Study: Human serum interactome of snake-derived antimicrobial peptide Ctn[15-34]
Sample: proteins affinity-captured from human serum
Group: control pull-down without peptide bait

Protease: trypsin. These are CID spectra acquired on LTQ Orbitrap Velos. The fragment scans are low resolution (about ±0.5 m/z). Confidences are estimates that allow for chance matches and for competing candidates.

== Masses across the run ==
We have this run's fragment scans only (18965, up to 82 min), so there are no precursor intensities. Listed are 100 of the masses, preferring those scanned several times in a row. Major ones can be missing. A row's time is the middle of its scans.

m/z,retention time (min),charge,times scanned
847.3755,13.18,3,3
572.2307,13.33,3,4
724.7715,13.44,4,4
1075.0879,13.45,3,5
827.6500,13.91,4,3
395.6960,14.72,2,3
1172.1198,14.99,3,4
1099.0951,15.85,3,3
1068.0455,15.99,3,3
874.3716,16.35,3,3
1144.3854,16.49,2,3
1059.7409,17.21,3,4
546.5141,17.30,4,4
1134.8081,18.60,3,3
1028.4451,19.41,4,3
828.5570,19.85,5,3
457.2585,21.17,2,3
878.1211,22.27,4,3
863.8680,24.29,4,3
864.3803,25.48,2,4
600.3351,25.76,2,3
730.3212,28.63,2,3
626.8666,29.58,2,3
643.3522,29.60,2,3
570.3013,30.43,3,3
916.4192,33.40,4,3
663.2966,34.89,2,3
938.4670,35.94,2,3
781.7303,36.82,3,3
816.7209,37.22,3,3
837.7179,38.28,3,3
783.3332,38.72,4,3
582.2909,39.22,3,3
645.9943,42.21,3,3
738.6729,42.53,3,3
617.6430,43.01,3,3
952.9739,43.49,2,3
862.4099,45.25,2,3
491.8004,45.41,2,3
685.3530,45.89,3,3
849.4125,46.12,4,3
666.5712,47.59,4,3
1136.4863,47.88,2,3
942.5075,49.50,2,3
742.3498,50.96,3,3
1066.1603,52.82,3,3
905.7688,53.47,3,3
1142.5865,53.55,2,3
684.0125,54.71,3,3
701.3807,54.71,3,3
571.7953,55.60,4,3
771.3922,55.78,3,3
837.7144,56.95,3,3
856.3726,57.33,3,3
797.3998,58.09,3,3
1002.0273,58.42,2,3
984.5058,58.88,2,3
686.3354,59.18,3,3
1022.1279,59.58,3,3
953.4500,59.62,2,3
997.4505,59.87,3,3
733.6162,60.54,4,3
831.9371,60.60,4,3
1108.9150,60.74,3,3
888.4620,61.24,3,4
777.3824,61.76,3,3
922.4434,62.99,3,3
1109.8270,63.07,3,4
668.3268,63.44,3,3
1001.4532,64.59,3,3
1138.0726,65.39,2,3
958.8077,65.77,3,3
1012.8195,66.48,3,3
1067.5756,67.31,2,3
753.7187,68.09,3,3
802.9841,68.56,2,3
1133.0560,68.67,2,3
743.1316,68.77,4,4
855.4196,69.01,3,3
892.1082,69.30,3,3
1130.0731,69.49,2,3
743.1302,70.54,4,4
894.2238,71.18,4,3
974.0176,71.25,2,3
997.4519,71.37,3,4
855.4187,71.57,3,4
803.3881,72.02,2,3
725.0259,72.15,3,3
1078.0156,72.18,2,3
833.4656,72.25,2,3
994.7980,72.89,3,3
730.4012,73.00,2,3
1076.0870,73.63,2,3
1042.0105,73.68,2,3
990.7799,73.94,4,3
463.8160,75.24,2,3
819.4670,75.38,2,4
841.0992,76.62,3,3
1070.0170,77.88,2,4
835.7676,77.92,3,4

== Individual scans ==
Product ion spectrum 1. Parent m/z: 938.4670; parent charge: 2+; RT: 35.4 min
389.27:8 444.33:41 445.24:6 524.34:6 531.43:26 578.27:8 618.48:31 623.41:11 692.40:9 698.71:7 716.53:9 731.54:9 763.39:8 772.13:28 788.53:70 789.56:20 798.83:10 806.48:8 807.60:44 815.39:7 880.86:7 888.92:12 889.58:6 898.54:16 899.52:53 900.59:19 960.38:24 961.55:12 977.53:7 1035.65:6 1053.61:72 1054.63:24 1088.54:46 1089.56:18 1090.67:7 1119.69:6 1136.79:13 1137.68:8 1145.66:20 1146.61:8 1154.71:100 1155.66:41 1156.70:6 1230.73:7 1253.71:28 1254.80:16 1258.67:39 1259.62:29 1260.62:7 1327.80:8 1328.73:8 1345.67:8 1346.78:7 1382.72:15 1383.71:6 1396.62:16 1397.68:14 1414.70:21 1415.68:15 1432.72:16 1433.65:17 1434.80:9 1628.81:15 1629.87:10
Peptide call: VYAC(cam)EVTHQGLSSPVTK (confidence 99%)
Protein: Immunoglobulin kappa light chain (P0DOX7) (or a close relative)
Fragment assignments:
444.33,y(4)
445.24,y(4) isotope
531.43,y(5)
618.48,y(6)
623.41,b(5)
731.54,y(7)
772.13,y(14)(2+)
788.53,y(8)
789.56,y(8) isotope
807.60,y(15)(2+)
888.92,y(16)(2+)
898.54,y(9)-18
899.52,y(9)-17
900.59,y(9)-17 isotope
960.38,b(8)
961.55,b(8) isotope
1035.65,y(10)-18
1053.61,y(10)
1054.63,y(10) isotope
1088.54,b(9)
1089.56,b(9) isotope
1145.66,b(10)
1146.61,b(10) isotope
1154.71,y(11)
1155.66,y(11) isotope
1230.73,a(11)
1253.71,y(12)
1254.80,y(12) isotope
1258.67,b(11)
1259.62,b(11) isotope
1327.80,b(12)-18
1328.73,b(12)-17
1345.67,b(12)
1346.78,b(12) isotope
1382.72,y(13)
1383.71,y(13) isotope
1414.70,b(13)-18
1432.72,b(13)
1433.65,b(13) isotope
1628.81,b(15)
1629.87,b(15) isotope

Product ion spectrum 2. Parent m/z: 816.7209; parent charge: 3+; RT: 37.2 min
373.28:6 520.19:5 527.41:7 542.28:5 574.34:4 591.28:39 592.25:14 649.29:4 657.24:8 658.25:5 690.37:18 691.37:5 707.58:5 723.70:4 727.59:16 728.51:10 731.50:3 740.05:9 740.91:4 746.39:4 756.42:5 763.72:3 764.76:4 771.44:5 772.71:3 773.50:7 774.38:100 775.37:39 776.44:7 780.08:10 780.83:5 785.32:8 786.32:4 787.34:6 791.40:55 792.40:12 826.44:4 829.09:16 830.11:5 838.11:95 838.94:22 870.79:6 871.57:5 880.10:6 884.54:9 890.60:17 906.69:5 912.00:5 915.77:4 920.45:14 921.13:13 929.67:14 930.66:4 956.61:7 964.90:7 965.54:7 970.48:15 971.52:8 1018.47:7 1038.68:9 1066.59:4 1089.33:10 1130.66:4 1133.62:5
Peptide call: RQEC(cam)SIPVC(cam)GQDQVTVAM(ox)TPR (confidence 99%)
Protein: Prothrombin (F2, P00734)
Fragment assignments:
373.28,y(3)
520.19,y(4)
591.28,y(5)
592.25,y(5) isotope
690.37,y(6)
691.37,y(6) isotope
740.05,y(13)(2+)
746.39,a(6)
756.42,b(6)-18
773.50,y(7)-18
774.38,b(6)
775.37,b(6) isotope
780.08,b(13)(2+)
791.40,y(7)
792.40,y(7) isotope
829.09,y(15)-18(2+) or b(14)(2+)
838.11,y(15)(2+)
880.10,b(15)(2+)
890.60,y(8)
920.45,b(16)-18(2+)
929.67,b(16)(2+)
970.48,b(8)
971.52,b(8) isotope
1038.68,b(18)(2+)
1089.33,b(19)(2+)
1130.66,b(9)
1133.62,y(10)

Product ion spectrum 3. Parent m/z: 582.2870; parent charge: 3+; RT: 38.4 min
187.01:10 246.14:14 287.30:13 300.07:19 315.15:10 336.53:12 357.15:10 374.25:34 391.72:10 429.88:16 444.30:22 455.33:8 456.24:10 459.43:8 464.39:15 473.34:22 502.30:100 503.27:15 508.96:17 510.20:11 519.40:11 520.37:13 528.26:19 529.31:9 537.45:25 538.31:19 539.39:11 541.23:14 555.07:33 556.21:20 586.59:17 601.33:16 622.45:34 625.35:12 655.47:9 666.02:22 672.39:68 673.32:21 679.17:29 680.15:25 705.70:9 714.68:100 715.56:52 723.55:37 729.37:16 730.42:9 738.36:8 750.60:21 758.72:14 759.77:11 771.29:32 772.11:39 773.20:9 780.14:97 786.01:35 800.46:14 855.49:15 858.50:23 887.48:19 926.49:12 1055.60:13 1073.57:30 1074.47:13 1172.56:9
Peptide call: (ac)-MEGAAAREARGTETPR (confidence 35%) / VTSTPQADSEREASPLG (confidence 5%) / none of these (confidence 60%)
More than one peptide fits the precursor and some of the fragments.
Protein: PDZ domain-containing protein GIPC3 (GIPC3, Q8TF64), if the peptide is right
Fragment assignments (top candidate):
429.88,b(8)(2+)
444.30,y(8)(2+)
502.30,y(4) or b(5)
508.96,y(9)(2+)
622.45,y(11)(2+) or b(12)(2+)
729.37,b(7)
730.42,b(7) isotope
786.01,b(15)(2+)
858.50,b(8)
887.48,y(8)
1172.56,y(10)

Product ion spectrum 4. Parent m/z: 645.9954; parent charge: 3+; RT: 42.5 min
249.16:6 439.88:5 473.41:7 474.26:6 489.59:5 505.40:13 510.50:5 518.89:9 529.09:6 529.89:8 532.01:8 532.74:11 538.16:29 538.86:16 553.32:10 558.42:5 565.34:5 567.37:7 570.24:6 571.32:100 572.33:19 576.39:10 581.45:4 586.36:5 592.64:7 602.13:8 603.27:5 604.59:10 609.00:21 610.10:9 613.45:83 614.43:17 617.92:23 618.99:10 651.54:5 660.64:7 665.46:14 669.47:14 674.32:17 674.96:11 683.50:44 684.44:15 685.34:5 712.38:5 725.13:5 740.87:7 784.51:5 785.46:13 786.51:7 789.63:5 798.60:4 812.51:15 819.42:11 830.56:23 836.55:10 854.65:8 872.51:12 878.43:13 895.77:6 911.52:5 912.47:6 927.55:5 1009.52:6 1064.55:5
Peptide call: YLDKTEQWSTLPPETK (confidence 99%)
Protein: Complement C4-B (C4B, P0C0L5) (or a close relative)
Fragment assignments:
249.16,a(2)
439.88,b(7)(2+)
529.89,y(9)(2+)
532.74,b(8)(2+)
553.32,y(5)-18
571.32,y(5)
572.33,y(5) isotope
576.39,b(9)(2+)
617.92,b(10)-18(2+)
674.32,b(11)-18(2+)
683.50,b(11)(2+)
684.44,y(6)
685.34,y(6) isotope
785.46,y(7)
786.51,y(7) isotope
830.56,y(14)(2+)
872.51,y(8)
878.43,b(7)
1064.55,b(8)

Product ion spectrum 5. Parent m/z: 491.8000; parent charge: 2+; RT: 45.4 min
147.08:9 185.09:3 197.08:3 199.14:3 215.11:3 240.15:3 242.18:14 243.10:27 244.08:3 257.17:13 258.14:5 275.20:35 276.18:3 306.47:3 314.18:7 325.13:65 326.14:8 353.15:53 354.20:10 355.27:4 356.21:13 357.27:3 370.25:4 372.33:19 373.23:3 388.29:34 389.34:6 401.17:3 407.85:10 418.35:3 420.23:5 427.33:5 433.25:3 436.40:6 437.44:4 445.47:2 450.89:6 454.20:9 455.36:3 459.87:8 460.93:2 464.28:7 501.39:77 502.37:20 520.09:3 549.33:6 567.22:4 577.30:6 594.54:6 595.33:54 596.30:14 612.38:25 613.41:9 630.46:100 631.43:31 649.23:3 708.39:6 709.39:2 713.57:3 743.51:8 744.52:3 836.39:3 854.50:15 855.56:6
Peptide call: (pyro)-QGALELIKK (confidence 99%)
Protein: Complement C3 (C3, P01024)
Fragment assignments:
147.08,y(1)
240.15,b(3)
257.17,y(2)-18
275.20,y(2)
353.15,b(4)
354.20,b(4) isotope
370.25,y(3)-18
372.33,y(6)(2+)
388.29,y(3)
389.34,y(3) isotope
407.85,y(7)(2+)
454.20,a(5)
464.28,b(5)-18
501.39,y(4)
502.37,y(4) isotope
577.30,b(6)-18
595.33,b(6)
596.30,b(6) isotope
612.38,y(5)-18
630.46,y(5)
631.43,y(5) isotope
708.39,b(7)
709.39,b(7) isotope
743.51,y(6)
744.52,y(6) isotope
836.39,b(8)
854.50,y(8)-17
855.56,y(8)-17 isotope

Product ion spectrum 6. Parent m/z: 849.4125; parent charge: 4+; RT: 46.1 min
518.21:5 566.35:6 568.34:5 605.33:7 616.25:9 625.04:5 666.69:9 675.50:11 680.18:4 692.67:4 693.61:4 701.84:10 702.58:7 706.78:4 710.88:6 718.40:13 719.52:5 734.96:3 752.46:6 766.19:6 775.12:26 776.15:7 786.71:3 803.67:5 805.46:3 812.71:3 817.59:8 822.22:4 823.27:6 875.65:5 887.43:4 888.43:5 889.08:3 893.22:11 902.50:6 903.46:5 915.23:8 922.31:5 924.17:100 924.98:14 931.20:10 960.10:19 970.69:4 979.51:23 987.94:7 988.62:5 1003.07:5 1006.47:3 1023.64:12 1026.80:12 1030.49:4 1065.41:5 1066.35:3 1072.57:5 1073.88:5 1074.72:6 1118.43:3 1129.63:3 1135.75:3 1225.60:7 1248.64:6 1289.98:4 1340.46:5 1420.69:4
Peptide call: IAYKNWETEITAQPDGGKTENC(cam)AVLSGAAN(deam)GK (confidence 80%) / none of these (confidence 20%)
Protein: Tetranectin (CLEC3B, P05452), if the peptide is right
Fragment assignments:
518.21,y(6)
568.34,b(9)(2+)
605.33,y(7)
675.50,b(11)(2+)
718.40,y(8)
719.52,y(8) isotope
775.12,b(13)(2+)
817.59,y(9)
887.43,b(7)-18
893.22,b(24)(3+)
924.17,y(19)(2+)
931.20,b(25)(3+)
960.10,b(26)(3+)
987.94,y(20)(2+)
1006.47,b(8)
1023.64,y(21)(2+)
1030.49,y(11)-18
1248.64,b(10)
1420.69,b(12)

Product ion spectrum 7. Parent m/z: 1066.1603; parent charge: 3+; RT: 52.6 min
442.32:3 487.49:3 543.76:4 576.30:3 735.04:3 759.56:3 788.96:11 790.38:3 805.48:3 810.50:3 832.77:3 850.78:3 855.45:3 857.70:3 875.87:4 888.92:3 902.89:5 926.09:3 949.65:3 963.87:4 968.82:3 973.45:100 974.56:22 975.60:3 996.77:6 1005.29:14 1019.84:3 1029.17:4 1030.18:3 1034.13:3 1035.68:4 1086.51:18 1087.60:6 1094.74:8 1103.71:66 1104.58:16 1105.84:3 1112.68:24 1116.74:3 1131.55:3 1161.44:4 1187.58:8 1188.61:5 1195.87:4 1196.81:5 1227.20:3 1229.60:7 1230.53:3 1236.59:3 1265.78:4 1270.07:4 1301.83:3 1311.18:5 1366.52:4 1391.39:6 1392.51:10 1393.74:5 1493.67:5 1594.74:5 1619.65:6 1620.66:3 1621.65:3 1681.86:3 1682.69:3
Peptide call: NFPPSQDASGDLYTTSSQLTLPATQC(cam)PDGK (confidence 90%)
Protein: Immunoglobulin alpha-2 heavy chain (P0DOX2) (or a close relative)
Fragment assignments:
543.76,y(10)(2+)
576.30,y(5)
788.96,b(15)-18(2+)
805.48,y(7)
875.87,b(17)-18(2+)
902.89,y(17)(2+)
973.45,y(9)
974.56,y(9) isotope
1005.29,b(19)(2+)
1086.51,y(10)
1087.60,y(10) isotope
1103.71,b(21)-18(2+)
1112.68,b(21)(2+)
1187.58,y(11)
1188.61,y(11) isotope
1229.60,b(12)
1230.53,b(12) isotope
1311.18,b(25)(2+)
1392.51,b(13)
1493.67,b(14)
1594.74,b(15)
1681.86,b(16)
1682.69,b(16) isotope

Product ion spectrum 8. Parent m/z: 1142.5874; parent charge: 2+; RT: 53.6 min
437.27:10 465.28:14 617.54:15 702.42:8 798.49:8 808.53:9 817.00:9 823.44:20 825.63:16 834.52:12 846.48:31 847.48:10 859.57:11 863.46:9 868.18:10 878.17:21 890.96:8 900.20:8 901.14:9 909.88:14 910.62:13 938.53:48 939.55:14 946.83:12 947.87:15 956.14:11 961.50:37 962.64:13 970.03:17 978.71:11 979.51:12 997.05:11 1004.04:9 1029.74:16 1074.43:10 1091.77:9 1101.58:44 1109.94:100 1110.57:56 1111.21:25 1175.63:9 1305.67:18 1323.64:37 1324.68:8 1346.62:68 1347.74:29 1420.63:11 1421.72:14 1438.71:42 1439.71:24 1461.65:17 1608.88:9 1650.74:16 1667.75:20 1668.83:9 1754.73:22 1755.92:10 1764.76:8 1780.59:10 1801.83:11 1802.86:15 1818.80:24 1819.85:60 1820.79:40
Peptide call: IITHPNFN(deam)GNTLDNDIMLIK (confidence 95%)
Protein: Trypsin (P00761, Sus scrofa), a common contaminant
Fragment assignments:
437.27,a(4)
465.28,b(4)
617.54,y(5)
823.44,b(7)
834.52,b(15)(2+)
846.48,y(7)
847.48,y(7) isotope
890.96,b(16)(2+)
910.62,y(16)(2+) or a(8)
938.53,b(8)
939.55,b(8) isotope
961.50,y(8)
962.64,y(8) isotope
1029.74,y(18)(2+)
1175.63,y(10)
1305.67,b(12)-18
1323.64,b(12)
1324.68,b(12) isotope
1346.62,y(12)
1347.74,y(12) isotope
1420.63,b(13)-18
1421.72,b(13)-17
1438.71,b(13)
1439.71,b(13) isotope
1461.65,y(13)
1608.88,y(14)
1650.74,b(15)-17
1667.75,b(15)
1668.83,b(15) isotope
1801.83,y(16)-18
1802.86,y(16)-17
1819.85,y(16)
1820.79,y(16) isotope

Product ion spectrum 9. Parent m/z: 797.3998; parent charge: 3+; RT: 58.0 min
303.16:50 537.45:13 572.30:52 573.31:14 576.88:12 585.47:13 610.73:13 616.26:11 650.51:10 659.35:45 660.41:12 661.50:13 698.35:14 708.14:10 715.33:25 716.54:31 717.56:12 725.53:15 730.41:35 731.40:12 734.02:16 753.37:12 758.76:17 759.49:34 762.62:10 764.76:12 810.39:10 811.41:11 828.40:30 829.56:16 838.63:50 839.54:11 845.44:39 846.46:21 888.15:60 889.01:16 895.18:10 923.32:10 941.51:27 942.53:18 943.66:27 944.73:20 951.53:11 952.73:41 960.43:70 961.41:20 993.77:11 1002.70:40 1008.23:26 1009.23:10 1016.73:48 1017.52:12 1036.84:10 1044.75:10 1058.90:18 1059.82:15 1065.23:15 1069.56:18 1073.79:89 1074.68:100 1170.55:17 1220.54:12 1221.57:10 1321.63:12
Peptide call: DKDQEVLLQTFLDDASPGDKR (confidence 99%)
Protein: Apolipoprotein B-100 (APOB, P04114)
Fragment assignments:
303.16,y(2)
537.45,y(10)(2+)
572.30,y(5)
573.31,y(5) isotope
576.88,b(10)-18(2+)
610.73,y(11)(2+)
616.26,b(5)
650.51,b(11)-18(2+)
659.35,y(6)
660.41,y(6) isotope
661.50,y(12)(2+)
698.35,b(6)-17
715.33,b(6)
725.53,y(13)(2+)
730.41,y(7)
731.40,y(7) isotope
759.49,y(20)(3+)
810.39,b(7)-18
811.41,b(7)-17
828.40,b(7)
829.56,b(7) isotope
838.63,y(15)(2+)
845.44,y(8)
846.46,y(8) isotope
888.15,y(16)(2+)
941.51,b(8)
942.53,b(8) isotope
943.66,y(17)-18(2+)
952.73,y(17)(2+)
960.43,y(9)
961.41,y(9) isotope
1016.73,y(18)(2+)
1044.75,b(19)(2+)
1065.23,y(19)-18(2+)
1069.56,b(9)
1073.79,y(19)(2+)
1170.55,b(10)
1220.54,y(11)
1221.57,y(11) isotope
1321.63,y(12)

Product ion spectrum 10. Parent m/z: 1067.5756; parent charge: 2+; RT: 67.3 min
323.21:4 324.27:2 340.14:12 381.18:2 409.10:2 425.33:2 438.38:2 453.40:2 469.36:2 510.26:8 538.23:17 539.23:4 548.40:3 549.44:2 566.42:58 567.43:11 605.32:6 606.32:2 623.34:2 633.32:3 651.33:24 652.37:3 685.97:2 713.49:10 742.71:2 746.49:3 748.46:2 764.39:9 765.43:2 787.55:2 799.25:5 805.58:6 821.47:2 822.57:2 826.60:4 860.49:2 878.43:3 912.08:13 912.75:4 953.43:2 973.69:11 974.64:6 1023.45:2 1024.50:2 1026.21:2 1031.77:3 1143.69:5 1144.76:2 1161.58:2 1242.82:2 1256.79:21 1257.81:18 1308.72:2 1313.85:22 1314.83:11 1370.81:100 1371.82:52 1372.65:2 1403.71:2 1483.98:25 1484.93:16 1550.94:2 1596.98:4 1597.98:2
Peptide call: C(pyrocam)PAPELLGGPSVFLFPPKPK (confidence 70%) / none of these (confidence 30%)
Protein: Immunoglobulin gamma-1 heavy chain (P0DOX5) (or a close relative), if the peptide is right
Fragment assignments:
409.10,b(4)
469.36,y(4)
510.26,a(5)
538.23,b(5)
539.23,b(5) isotope
548.40,y(5)-18
566.42,y(5)
567.43,y(5) isotope
633.32,b(6)-18
651.33,b(6)
652.37,b(6) isotope
713.49,y(6)
742.71,y(14)(2+)
746.49,b(7)-18
764.39,b(7)
765.43,b(7) isotope
799.25,y(15)(2+)
821.47,b(8)
826.60,y(7)
860.49,b(9)-18
878.43,b(9)
912.08,y(17)(2+)
973.69,y(8)
974.64,y(8) isotope
1143.69,b(12)-18
1144.76,b(12)-18 isotope
1161.58,b(12)
1256.79,y(11)
1257.81,y(11) isotope
1308.72,b(13)
1313.85,y(12)
1314.83,y(12) isotope
1370.81,y(13)
1371.82,y(13) isotope
1403.71,b(14)-18
1483.98,y(14)
1484.93,y(14) isotope
1596.98,y(15)
1597.98,y(15) isotope

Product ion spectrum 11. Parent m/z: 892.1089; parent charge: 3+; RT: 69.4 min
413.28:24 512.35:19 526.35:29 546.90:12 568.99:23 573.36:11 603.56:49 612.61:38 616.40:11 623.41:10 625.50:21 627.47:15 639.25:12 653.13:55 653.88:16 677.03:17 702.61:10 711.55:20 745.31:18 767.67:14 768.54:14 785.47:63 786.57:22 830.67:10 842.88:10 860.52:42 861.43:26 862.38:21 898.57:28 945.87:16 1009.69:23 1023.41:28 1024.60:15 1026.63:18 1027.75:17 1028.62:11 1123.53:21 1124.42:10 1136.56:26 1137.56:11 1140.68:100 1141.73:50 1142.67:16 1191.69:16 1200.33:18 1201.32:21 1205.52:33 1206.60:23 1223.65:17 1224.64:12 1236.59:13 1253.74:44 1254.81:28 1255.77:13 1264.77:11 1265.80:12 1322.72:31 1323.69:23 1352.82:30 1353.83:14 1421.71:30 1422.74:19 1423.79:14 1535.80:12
Peptide call: RMPC(cam)AEDYLSVVLNQLC(cam)VLHEK (confidence 99%)
Protein: Albumin (ALB, P02768)
Fragment assignments:
413.28,y(3)
512.35,b(8)(2+)
526.35,y(4)
568.99,b(9)(2+)
612.61,b(10)(2+)
616.40,b(5)
625.50,y(5)
627.47,y(10)(2+)
653.13,b(11)-18(2+)
677.03,y(11)(2+)
702.61,b(12)-18(2+)
711.55,b(12)(2+)
745.31,b(6)
785.47,y(6)
786.57,y(6) isotope
860.52,b(7)
861.43,b(7) isotope
898.57,y(7)
945.87,b(16)(2+)
1023.41,b(8)
1024.60,b(8) isotope
1026.63,y(8)
1136.56,b(9)
1137.56,b(9) isotope
1140.68,y(9)
1141.73,y(9) isotope
1200.33,b(20)(2+)
1205.52,b(10)-18
1223.65,b(10)
1224.64,b(10) isotope
1253.74,y(10)
1254.81,y(10) isotope
1264.77,b(21)(2+)
1322.72,b(11)
1323.69,b(11) isotope
1352.82,y(11)
1353.83,y(11) isotope
1421.71,b(12)
1422.74,b(12) isotope

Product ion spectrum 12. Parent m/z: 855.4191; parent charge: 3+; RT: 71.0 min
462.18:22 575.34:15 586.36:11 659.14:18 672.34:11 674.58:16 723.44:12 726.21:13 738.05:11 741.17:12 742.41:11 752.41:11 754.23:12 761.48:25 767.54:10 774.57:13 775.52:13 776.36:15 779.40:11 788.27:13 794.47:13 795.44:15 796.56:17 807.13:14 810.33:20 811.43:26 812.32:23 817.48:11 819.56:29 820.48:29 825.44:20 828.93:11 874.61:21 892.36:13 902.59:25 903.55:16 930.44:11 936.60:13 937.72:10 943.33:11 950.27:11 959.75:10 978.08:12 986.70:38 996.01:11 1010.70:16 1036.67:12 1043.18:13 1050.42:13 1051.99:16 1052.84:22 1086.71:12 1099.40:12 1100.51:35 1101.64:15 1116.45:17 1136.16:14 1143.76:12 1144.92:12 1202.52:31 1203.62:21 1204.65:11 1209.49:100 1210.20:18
Peptide call: STAAM(ox)STYTGIFTDQVLSVLKGEE (confidence 99%)
Protein: Apolipoprotein C-II (APOC2, P02655)
Fragment assignments:
462.18,y(4)
575.34,y(5)
674.58,y(6)
761.48,y(7)
796.56,b(15)(2+)
811.43,b(8)-18
874.61,y(8)
902.59,b(17)(2+)
930.44,b(9)
950.27,y(17)(2+)
986.70,b(19)-18(2+)
1051.99,b(20)(2+)
1100.51,b(11)
1116.45,b(21)(2+)
1209.49,b(23)(2+)

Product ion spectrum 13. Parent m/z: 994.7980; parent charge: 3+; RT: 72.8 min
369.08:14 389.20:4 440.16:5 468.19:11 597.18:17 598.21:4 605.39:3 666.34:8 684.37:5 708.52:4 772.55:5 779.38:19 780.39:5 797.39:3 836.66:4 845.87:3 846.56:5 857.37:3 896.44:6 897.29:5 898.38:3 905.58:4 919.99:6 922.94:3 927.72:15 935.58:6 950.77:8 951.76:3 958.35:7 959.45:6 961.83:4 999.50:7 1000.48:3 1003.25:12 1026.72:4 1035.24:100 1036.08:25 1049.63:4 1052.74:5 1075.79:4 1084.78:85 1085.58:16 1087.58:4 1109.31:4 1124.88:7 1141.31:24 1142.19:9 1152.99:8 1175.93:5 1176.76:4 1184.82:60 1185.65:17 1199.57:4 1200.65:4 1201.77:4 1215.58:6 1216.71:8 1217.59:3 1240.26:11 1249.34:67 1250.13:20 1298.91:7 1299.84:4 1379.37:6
Peptide call: EPC(cam)VESLVSQYFQTVTDYGKDLM(ox)EK (confidence 99%)
Protein: Apolipoprotein A-II (APOA2, P02652)
Fragment assignments:
369.08,b(3)-18
468.19,b(4)-18
597.18,b(5)-18
598.21,b(5)-18 isotope
708.52,y(12)(2+)
772.55,y(13)(2+)
779.38,y(6)
780.39,y(6) isotope
797.39,b(7)-18
845.87,y(14)(2+)
896.44,b(8)-18
927.72,y(15)(2+)
999.50,y(8)
1000.48,y(8) isotope
1035.24,y(17)(2+)
1084.78,y(18)(2+)
1141.31,y(19)(2+)
1184.82,y(20)(2+)
1215.58,y(10)
1240.26,y(21)-18(2+)
1249.34,y(21)(2+)
1298.91,y(22)(2+)

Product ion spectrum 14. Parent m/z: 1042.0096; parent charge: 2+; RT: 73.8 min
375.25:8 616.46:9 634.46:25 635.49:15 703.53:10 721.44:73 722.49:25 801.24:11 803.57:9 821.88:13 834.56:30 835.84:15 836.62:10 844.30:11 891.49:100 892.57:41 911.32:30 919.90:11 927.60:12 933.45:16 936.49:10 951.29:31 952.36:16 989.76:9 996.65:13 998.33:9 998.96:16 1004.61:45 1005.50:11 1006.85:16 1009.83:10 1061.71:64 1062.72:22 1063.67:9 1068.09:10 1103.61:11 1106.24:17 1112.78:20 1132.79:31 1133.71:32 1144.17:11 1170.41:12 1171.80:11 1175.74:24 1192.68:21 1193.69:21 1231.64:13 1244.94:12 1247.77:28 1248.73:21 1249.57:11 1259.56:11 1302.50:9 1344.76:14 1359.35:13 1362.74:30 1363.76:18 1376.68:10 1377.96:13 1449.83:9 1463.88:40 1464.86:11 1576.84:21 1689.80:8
Peptide call: AGAFC(cam)LSEDAGLGISSTASLR (confidence 99%)
Protein: Alpha-2-macroglobulin (A2M, P01023) (or a close relative)
Fragment assignments:
375.25,y(3)
616.46,y(6)-18
634.46,y(6)
703.53,y(7)-18
721.44,y(7)
722.49,y(7) isotope
834.56,y(8)
891.49,y(9)
892.57,y(9) isotope
933.45,b(9)-18
951.29,b(9)
952.36,b(9) isotope
1004.61,y(10)
1005.50,y(10) isotope
1006.85,y(20)(2+)
1061.71,y(11)
1062.72,y(11) isotope
1132.79,y(12)
1192.68,b(12)
1231.64,b(13)-18
1247.77,y(13)
1248.73,y(13) isotope
1344.76,b(14)-18
1362.74,b(14)
1363.76,b(14) isotope
1376.68,y(14)
1449.83,b(15)
1463.88,y(15)
1464.86,y(15) isotope
1576.84,y(16)

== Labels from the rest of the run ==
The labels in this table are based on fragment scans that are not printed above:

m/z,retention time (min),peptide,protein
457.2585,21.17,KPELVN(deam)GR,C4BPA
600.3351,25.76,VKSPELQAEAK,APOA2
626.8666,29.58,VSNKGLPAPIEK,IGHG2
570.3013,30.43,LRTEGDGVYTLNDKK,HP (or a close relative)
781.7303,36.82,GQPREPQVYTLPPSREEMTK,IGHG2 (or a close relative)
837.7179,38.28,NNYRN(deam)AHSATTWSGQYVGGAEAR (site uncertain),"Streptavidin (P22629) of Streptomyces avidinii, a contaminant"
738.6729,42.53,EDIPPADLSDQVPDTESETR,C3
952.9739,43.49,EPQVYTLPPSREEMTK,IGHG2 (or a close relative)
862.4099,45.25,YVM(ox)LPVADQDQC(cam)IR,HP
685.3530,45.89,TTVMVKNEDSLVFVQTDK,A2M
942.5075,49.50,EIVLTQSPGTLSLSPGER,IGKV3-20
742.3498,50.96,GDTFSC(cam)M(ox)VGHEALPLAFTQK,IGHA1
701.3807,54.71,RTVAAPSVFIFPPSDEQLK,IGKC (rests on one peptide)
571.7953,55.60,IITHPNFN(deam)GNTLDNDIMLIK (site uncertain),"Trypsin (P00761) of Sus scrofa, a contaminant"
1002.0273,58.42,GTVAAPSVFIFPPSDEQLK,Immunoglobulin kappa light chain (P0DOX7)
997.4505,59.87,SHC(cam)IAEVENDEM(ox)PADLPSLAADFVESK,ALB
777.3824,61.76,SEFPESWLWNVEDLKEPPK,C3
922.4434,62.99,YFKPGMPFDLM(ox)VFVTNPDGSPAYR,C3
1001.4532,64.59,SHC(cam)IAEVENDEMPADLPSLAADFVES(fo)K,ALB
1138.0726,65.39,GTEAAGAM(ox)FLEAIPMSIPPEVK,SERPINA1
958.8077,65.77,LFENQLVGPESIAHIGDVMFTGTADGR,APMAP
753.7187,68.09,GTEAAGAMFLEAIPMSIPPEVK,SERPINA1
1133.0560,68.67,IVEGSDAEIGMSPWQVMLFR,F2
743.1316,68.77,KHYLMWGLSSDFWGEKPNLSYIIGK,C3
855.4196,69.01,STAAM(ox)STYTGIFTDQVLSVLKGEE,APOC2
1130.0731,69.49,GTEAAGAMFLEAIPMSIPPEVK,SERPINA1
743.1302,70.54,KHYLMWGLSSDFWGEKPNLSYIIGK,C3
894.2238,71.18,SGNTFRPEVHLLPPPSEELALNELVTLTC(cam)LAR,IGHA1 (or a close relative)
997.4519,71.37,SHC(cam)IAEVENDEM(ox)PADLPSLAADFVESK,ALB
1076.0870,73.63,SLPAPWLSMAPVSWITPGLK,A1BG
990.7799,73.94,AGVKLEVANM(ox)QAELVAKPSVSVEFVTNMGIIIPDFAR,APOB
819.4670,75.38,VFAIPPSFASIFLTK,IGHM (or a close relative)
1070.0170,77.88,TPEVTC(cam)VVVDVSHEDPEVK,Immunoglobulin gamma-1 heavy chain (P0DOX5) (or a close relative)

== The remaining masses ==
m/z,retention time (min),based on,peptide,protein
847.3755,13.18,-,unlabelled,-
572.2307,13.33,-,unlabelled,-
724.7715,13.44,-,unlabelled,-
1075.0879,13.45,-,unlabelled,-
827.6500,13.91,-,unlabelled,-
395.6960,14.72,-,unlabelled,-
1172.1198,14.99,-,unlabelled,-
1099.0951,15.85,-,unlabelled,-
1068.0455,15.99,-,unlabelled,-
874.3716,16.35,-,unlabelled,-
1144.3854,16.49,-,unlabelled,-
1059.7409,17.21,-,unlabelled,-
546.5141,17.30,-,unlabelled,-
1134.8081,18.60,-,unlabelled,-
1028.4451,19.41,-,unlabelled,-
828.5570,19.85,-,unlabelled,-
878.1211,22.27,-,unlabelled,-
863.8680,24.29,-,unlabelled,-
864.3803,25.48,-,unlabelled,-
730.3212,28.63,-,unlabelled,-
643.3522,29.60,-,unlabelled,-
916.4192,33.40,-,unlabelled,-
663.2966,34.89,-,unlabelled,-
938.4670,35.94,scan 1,VYAC(cam)EVTHQGLSSPVTK,Immunoglobulin kappa light chain (P0DOX7) (or a close relative)
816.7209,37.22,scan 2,RQEC(cam)SIPVC(cam)GQDQVTVAM(ox)TPR,F2
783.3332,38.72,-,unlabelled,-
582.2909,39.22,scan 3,(ac)-MEGAAAREARGTETPR (only a guess),"GIPC3, if the peptide is right"
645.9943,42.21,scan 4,YLDKTEQWSTLPPETK,C4B (or a close relative)
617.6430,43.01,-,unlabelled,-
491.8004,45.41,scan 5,(pyro)-QGALELIKK,C3
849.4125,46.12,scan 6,IAYKNWETEITAQPDGGKTENC(cam)AVLSGAAN(deam)GK (uncertain),"CLEC3B, if the peptide is right"
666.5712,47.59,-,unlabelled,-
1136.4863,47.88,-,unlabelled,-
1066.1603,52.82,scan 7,NFPPSQDASGDLYTTSSQLTLPATQC(cam)PDGK,Immunoglobulin alpha-2 heavy chain (P0DOX2) (or a close relative)
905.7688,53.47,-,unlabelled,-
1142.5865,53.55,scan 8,IITHPNFN(deam)GNTLDNDIMLIK,"Trypsin (P00761) of Sus scrofa, a contaminant"
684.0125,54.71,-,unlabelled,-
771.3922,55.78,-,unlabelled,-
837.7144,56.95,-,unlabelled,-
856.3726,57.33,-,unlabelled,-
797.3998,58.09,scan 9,DKDQEVLLQTFLDDASPGDKR,APOB
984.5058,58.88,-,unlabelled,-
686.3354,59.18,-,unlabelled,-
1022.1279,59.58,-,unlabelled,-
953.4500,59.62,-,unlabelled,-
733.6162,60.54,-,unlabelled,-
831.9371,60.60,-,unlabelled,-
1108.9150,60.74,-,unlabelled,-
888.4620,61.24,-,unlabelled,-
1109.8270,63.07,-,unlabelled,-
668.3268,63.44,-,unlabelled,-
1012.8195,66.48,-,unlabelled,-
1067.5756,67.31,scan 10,C(pyrocam)PAPELLGGPSVFLFPPKPK (uncertain),"Immunoglobulin gamma-1 heavy chain (P0DOX5) (or a close relative), if the peptide is right"
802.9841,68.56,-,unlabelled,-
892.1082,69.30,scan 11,RMPC(cam)AEDYLSVVLNQLC(cam)VLHEK,ALB
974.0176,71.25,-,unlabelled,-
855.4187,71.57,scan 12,STAAM(ox)STYTGIFTDQVLSVLKGEE,APOC2
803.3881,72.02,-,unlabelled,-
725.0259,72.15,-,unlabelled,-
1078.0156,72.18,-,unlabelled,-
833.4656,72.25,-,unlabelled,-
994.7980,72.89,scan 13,EPC(cam)VESLVSQYFQTVTDYGKDLM(ox)EK,APOA2
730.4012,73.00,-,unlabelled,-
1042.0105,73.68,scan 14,AGAFC(cam)LSEDAGLGISSTASLR,A2M (or a close relative)
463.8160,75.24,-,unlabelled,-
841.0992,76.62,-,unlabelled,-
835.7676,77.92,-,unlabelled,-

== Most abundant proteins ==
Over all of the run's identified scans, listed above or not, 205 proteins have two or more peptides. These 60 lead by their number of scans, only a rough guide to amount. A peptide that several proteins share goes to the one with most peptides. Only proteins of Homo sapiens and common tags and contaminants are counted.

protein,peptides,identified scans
"Complement C3 (C3, P01024)",155,349
"Albumin (ALB, P02768)",105,323
"Apolipoprotein B-100 (APOB, P04114)",181,286
"Alpha-2-macroglobulin (A2M, P01023)",106,251
"Trypsin (P00761, Sus scrofa), a common contaminant",37,205
"Apolipoprotein A-I (APOA1, P02647)",53,187
Immunoglobulin kappa light chain (P0DOX7),40,158
"Haptoglobin (HP, P00738)",56,144
"Complement factor H (CFH, P08603)",75,137
"Clusterin (CLU, P10909)",44,132
Immunoglobulin gamma-1 heavy chain (P0DOX5),37,118
"Apolipoprotein A-IV (APOA4, P06727)",65,106
"Serotransferrin (TF, P02787)",52,101
"Complement C4-B (C4B, P0C0L5)",61,100
"Streptavidin (P22629, Streptomyces avidinii), a common contaminant",24,100
"Immunoglobulin heavy constant mu (IGHM, P01871)",39,97
"Plasminogen (PLG, P00747)",50,84
"Keratin, type II cytoskeletal 1 (KRT1, P04264), a common contaminant",53,81
"Inter-alpha-trypsin inhibitor heavy chain H2 (ITIH2, P19823)",44,77
"Alpha-1-antitrypsin (SERPINA1, P01009)",28,77
"C4b-binding protein alpha chain (C4BPA, P04003)",35,73
"Prothrombin (F2, P00734)",35,71
"Immunoglobulin heavy constant alpha 1 (IGHA1, P01876)",27,71
"Kininogen-1 (KNG1, P01042)",36,63
"Immunoglobulin heavy constant gamma 2 (IGHG2, P01859)",19,63
"Keratin, type I cytoskeletal 10 (KRT10, P13645), a common contaminant",43,62
"Immunoglobulin lambda constant 3 (IGLC3, P0DOY3)",21,56
"Inter-alpha-trypsin inhibitor heavy chain H1 (ITIH1, P19827)",33,55
"Apolipoprotein E (APOE, P02649)",34,53
"Keratin, type I cytoskeletal 9 (KRT9, P35527), a common contaminant",27,52
"Vitronectin (VTN, P04004)",21,52
"Apolipoprotein C-III (APOC3, P02656)",19,51
"Complement C1r subcomponent (C1R, P00736)",31,47
"Ceruloplasmin (CP, P00450)",30,44
"Apolipoprotein A-II (APOA2, P02652)",21,44
"Complement factor B (CFB, P00751)",31,42
"Gelsolin (GSN, P06396)",27,40
"Vitamin K-dependent protein S (PROS1, P07225)",25,40
"Fibronectin (FN1, P02751)",33,38
"Keratin, type II cytoskeletal 2 epidermal (KRT2, P35908), a common contaminant",29,38
"Antithrombin-III (SERPINC1, P01008)",27,38
"Inter-alpha-trypsin inhibitor heavy chain H4 (ITIH4, Q14624)",26,37
"Complement C1s subcomponent (C1S, P09871)",23,37
"Apolipoprotein C-II (APOC2, P02655)",16,35
"Apolipoprotein C-I (APOC1, P02654)",16,32
"Beta-2-glycoprotein 1 (APOH, P02749)",16,32
"CD5 antigen-like (CD5L, O43866)",19,30
"Protein AMBP (AMBP, P02760)",17,30
"Alpha-2-HS-glycoprotein (AHSG, P02765)",16,30
"Plasma kallikrein (KLKB1, P03952)",24,29
"Hemopexin (HPX, P02790)",17,29
"Histidine-rich glycoprotein (HRG, P04196)",16,29
"Transthyretin (TTR, P02766)",13,29
"Complement C5 (C5, P01031)",25,28
"Galectin-3-binding protein (LGALS3BP, Q08380)",18,28
"Complement component C7 (C7, P10643)",22,26
"Complement component C6 (C6, P13671)",20,26
"Serum paraoxonase/arylesterase 1 (PON1, P27169)",16,26
"Apolipoprotein D (APOD, P05090)",11,26
"Immunoglobulin J chain (JCHAIN, P01591)",12,22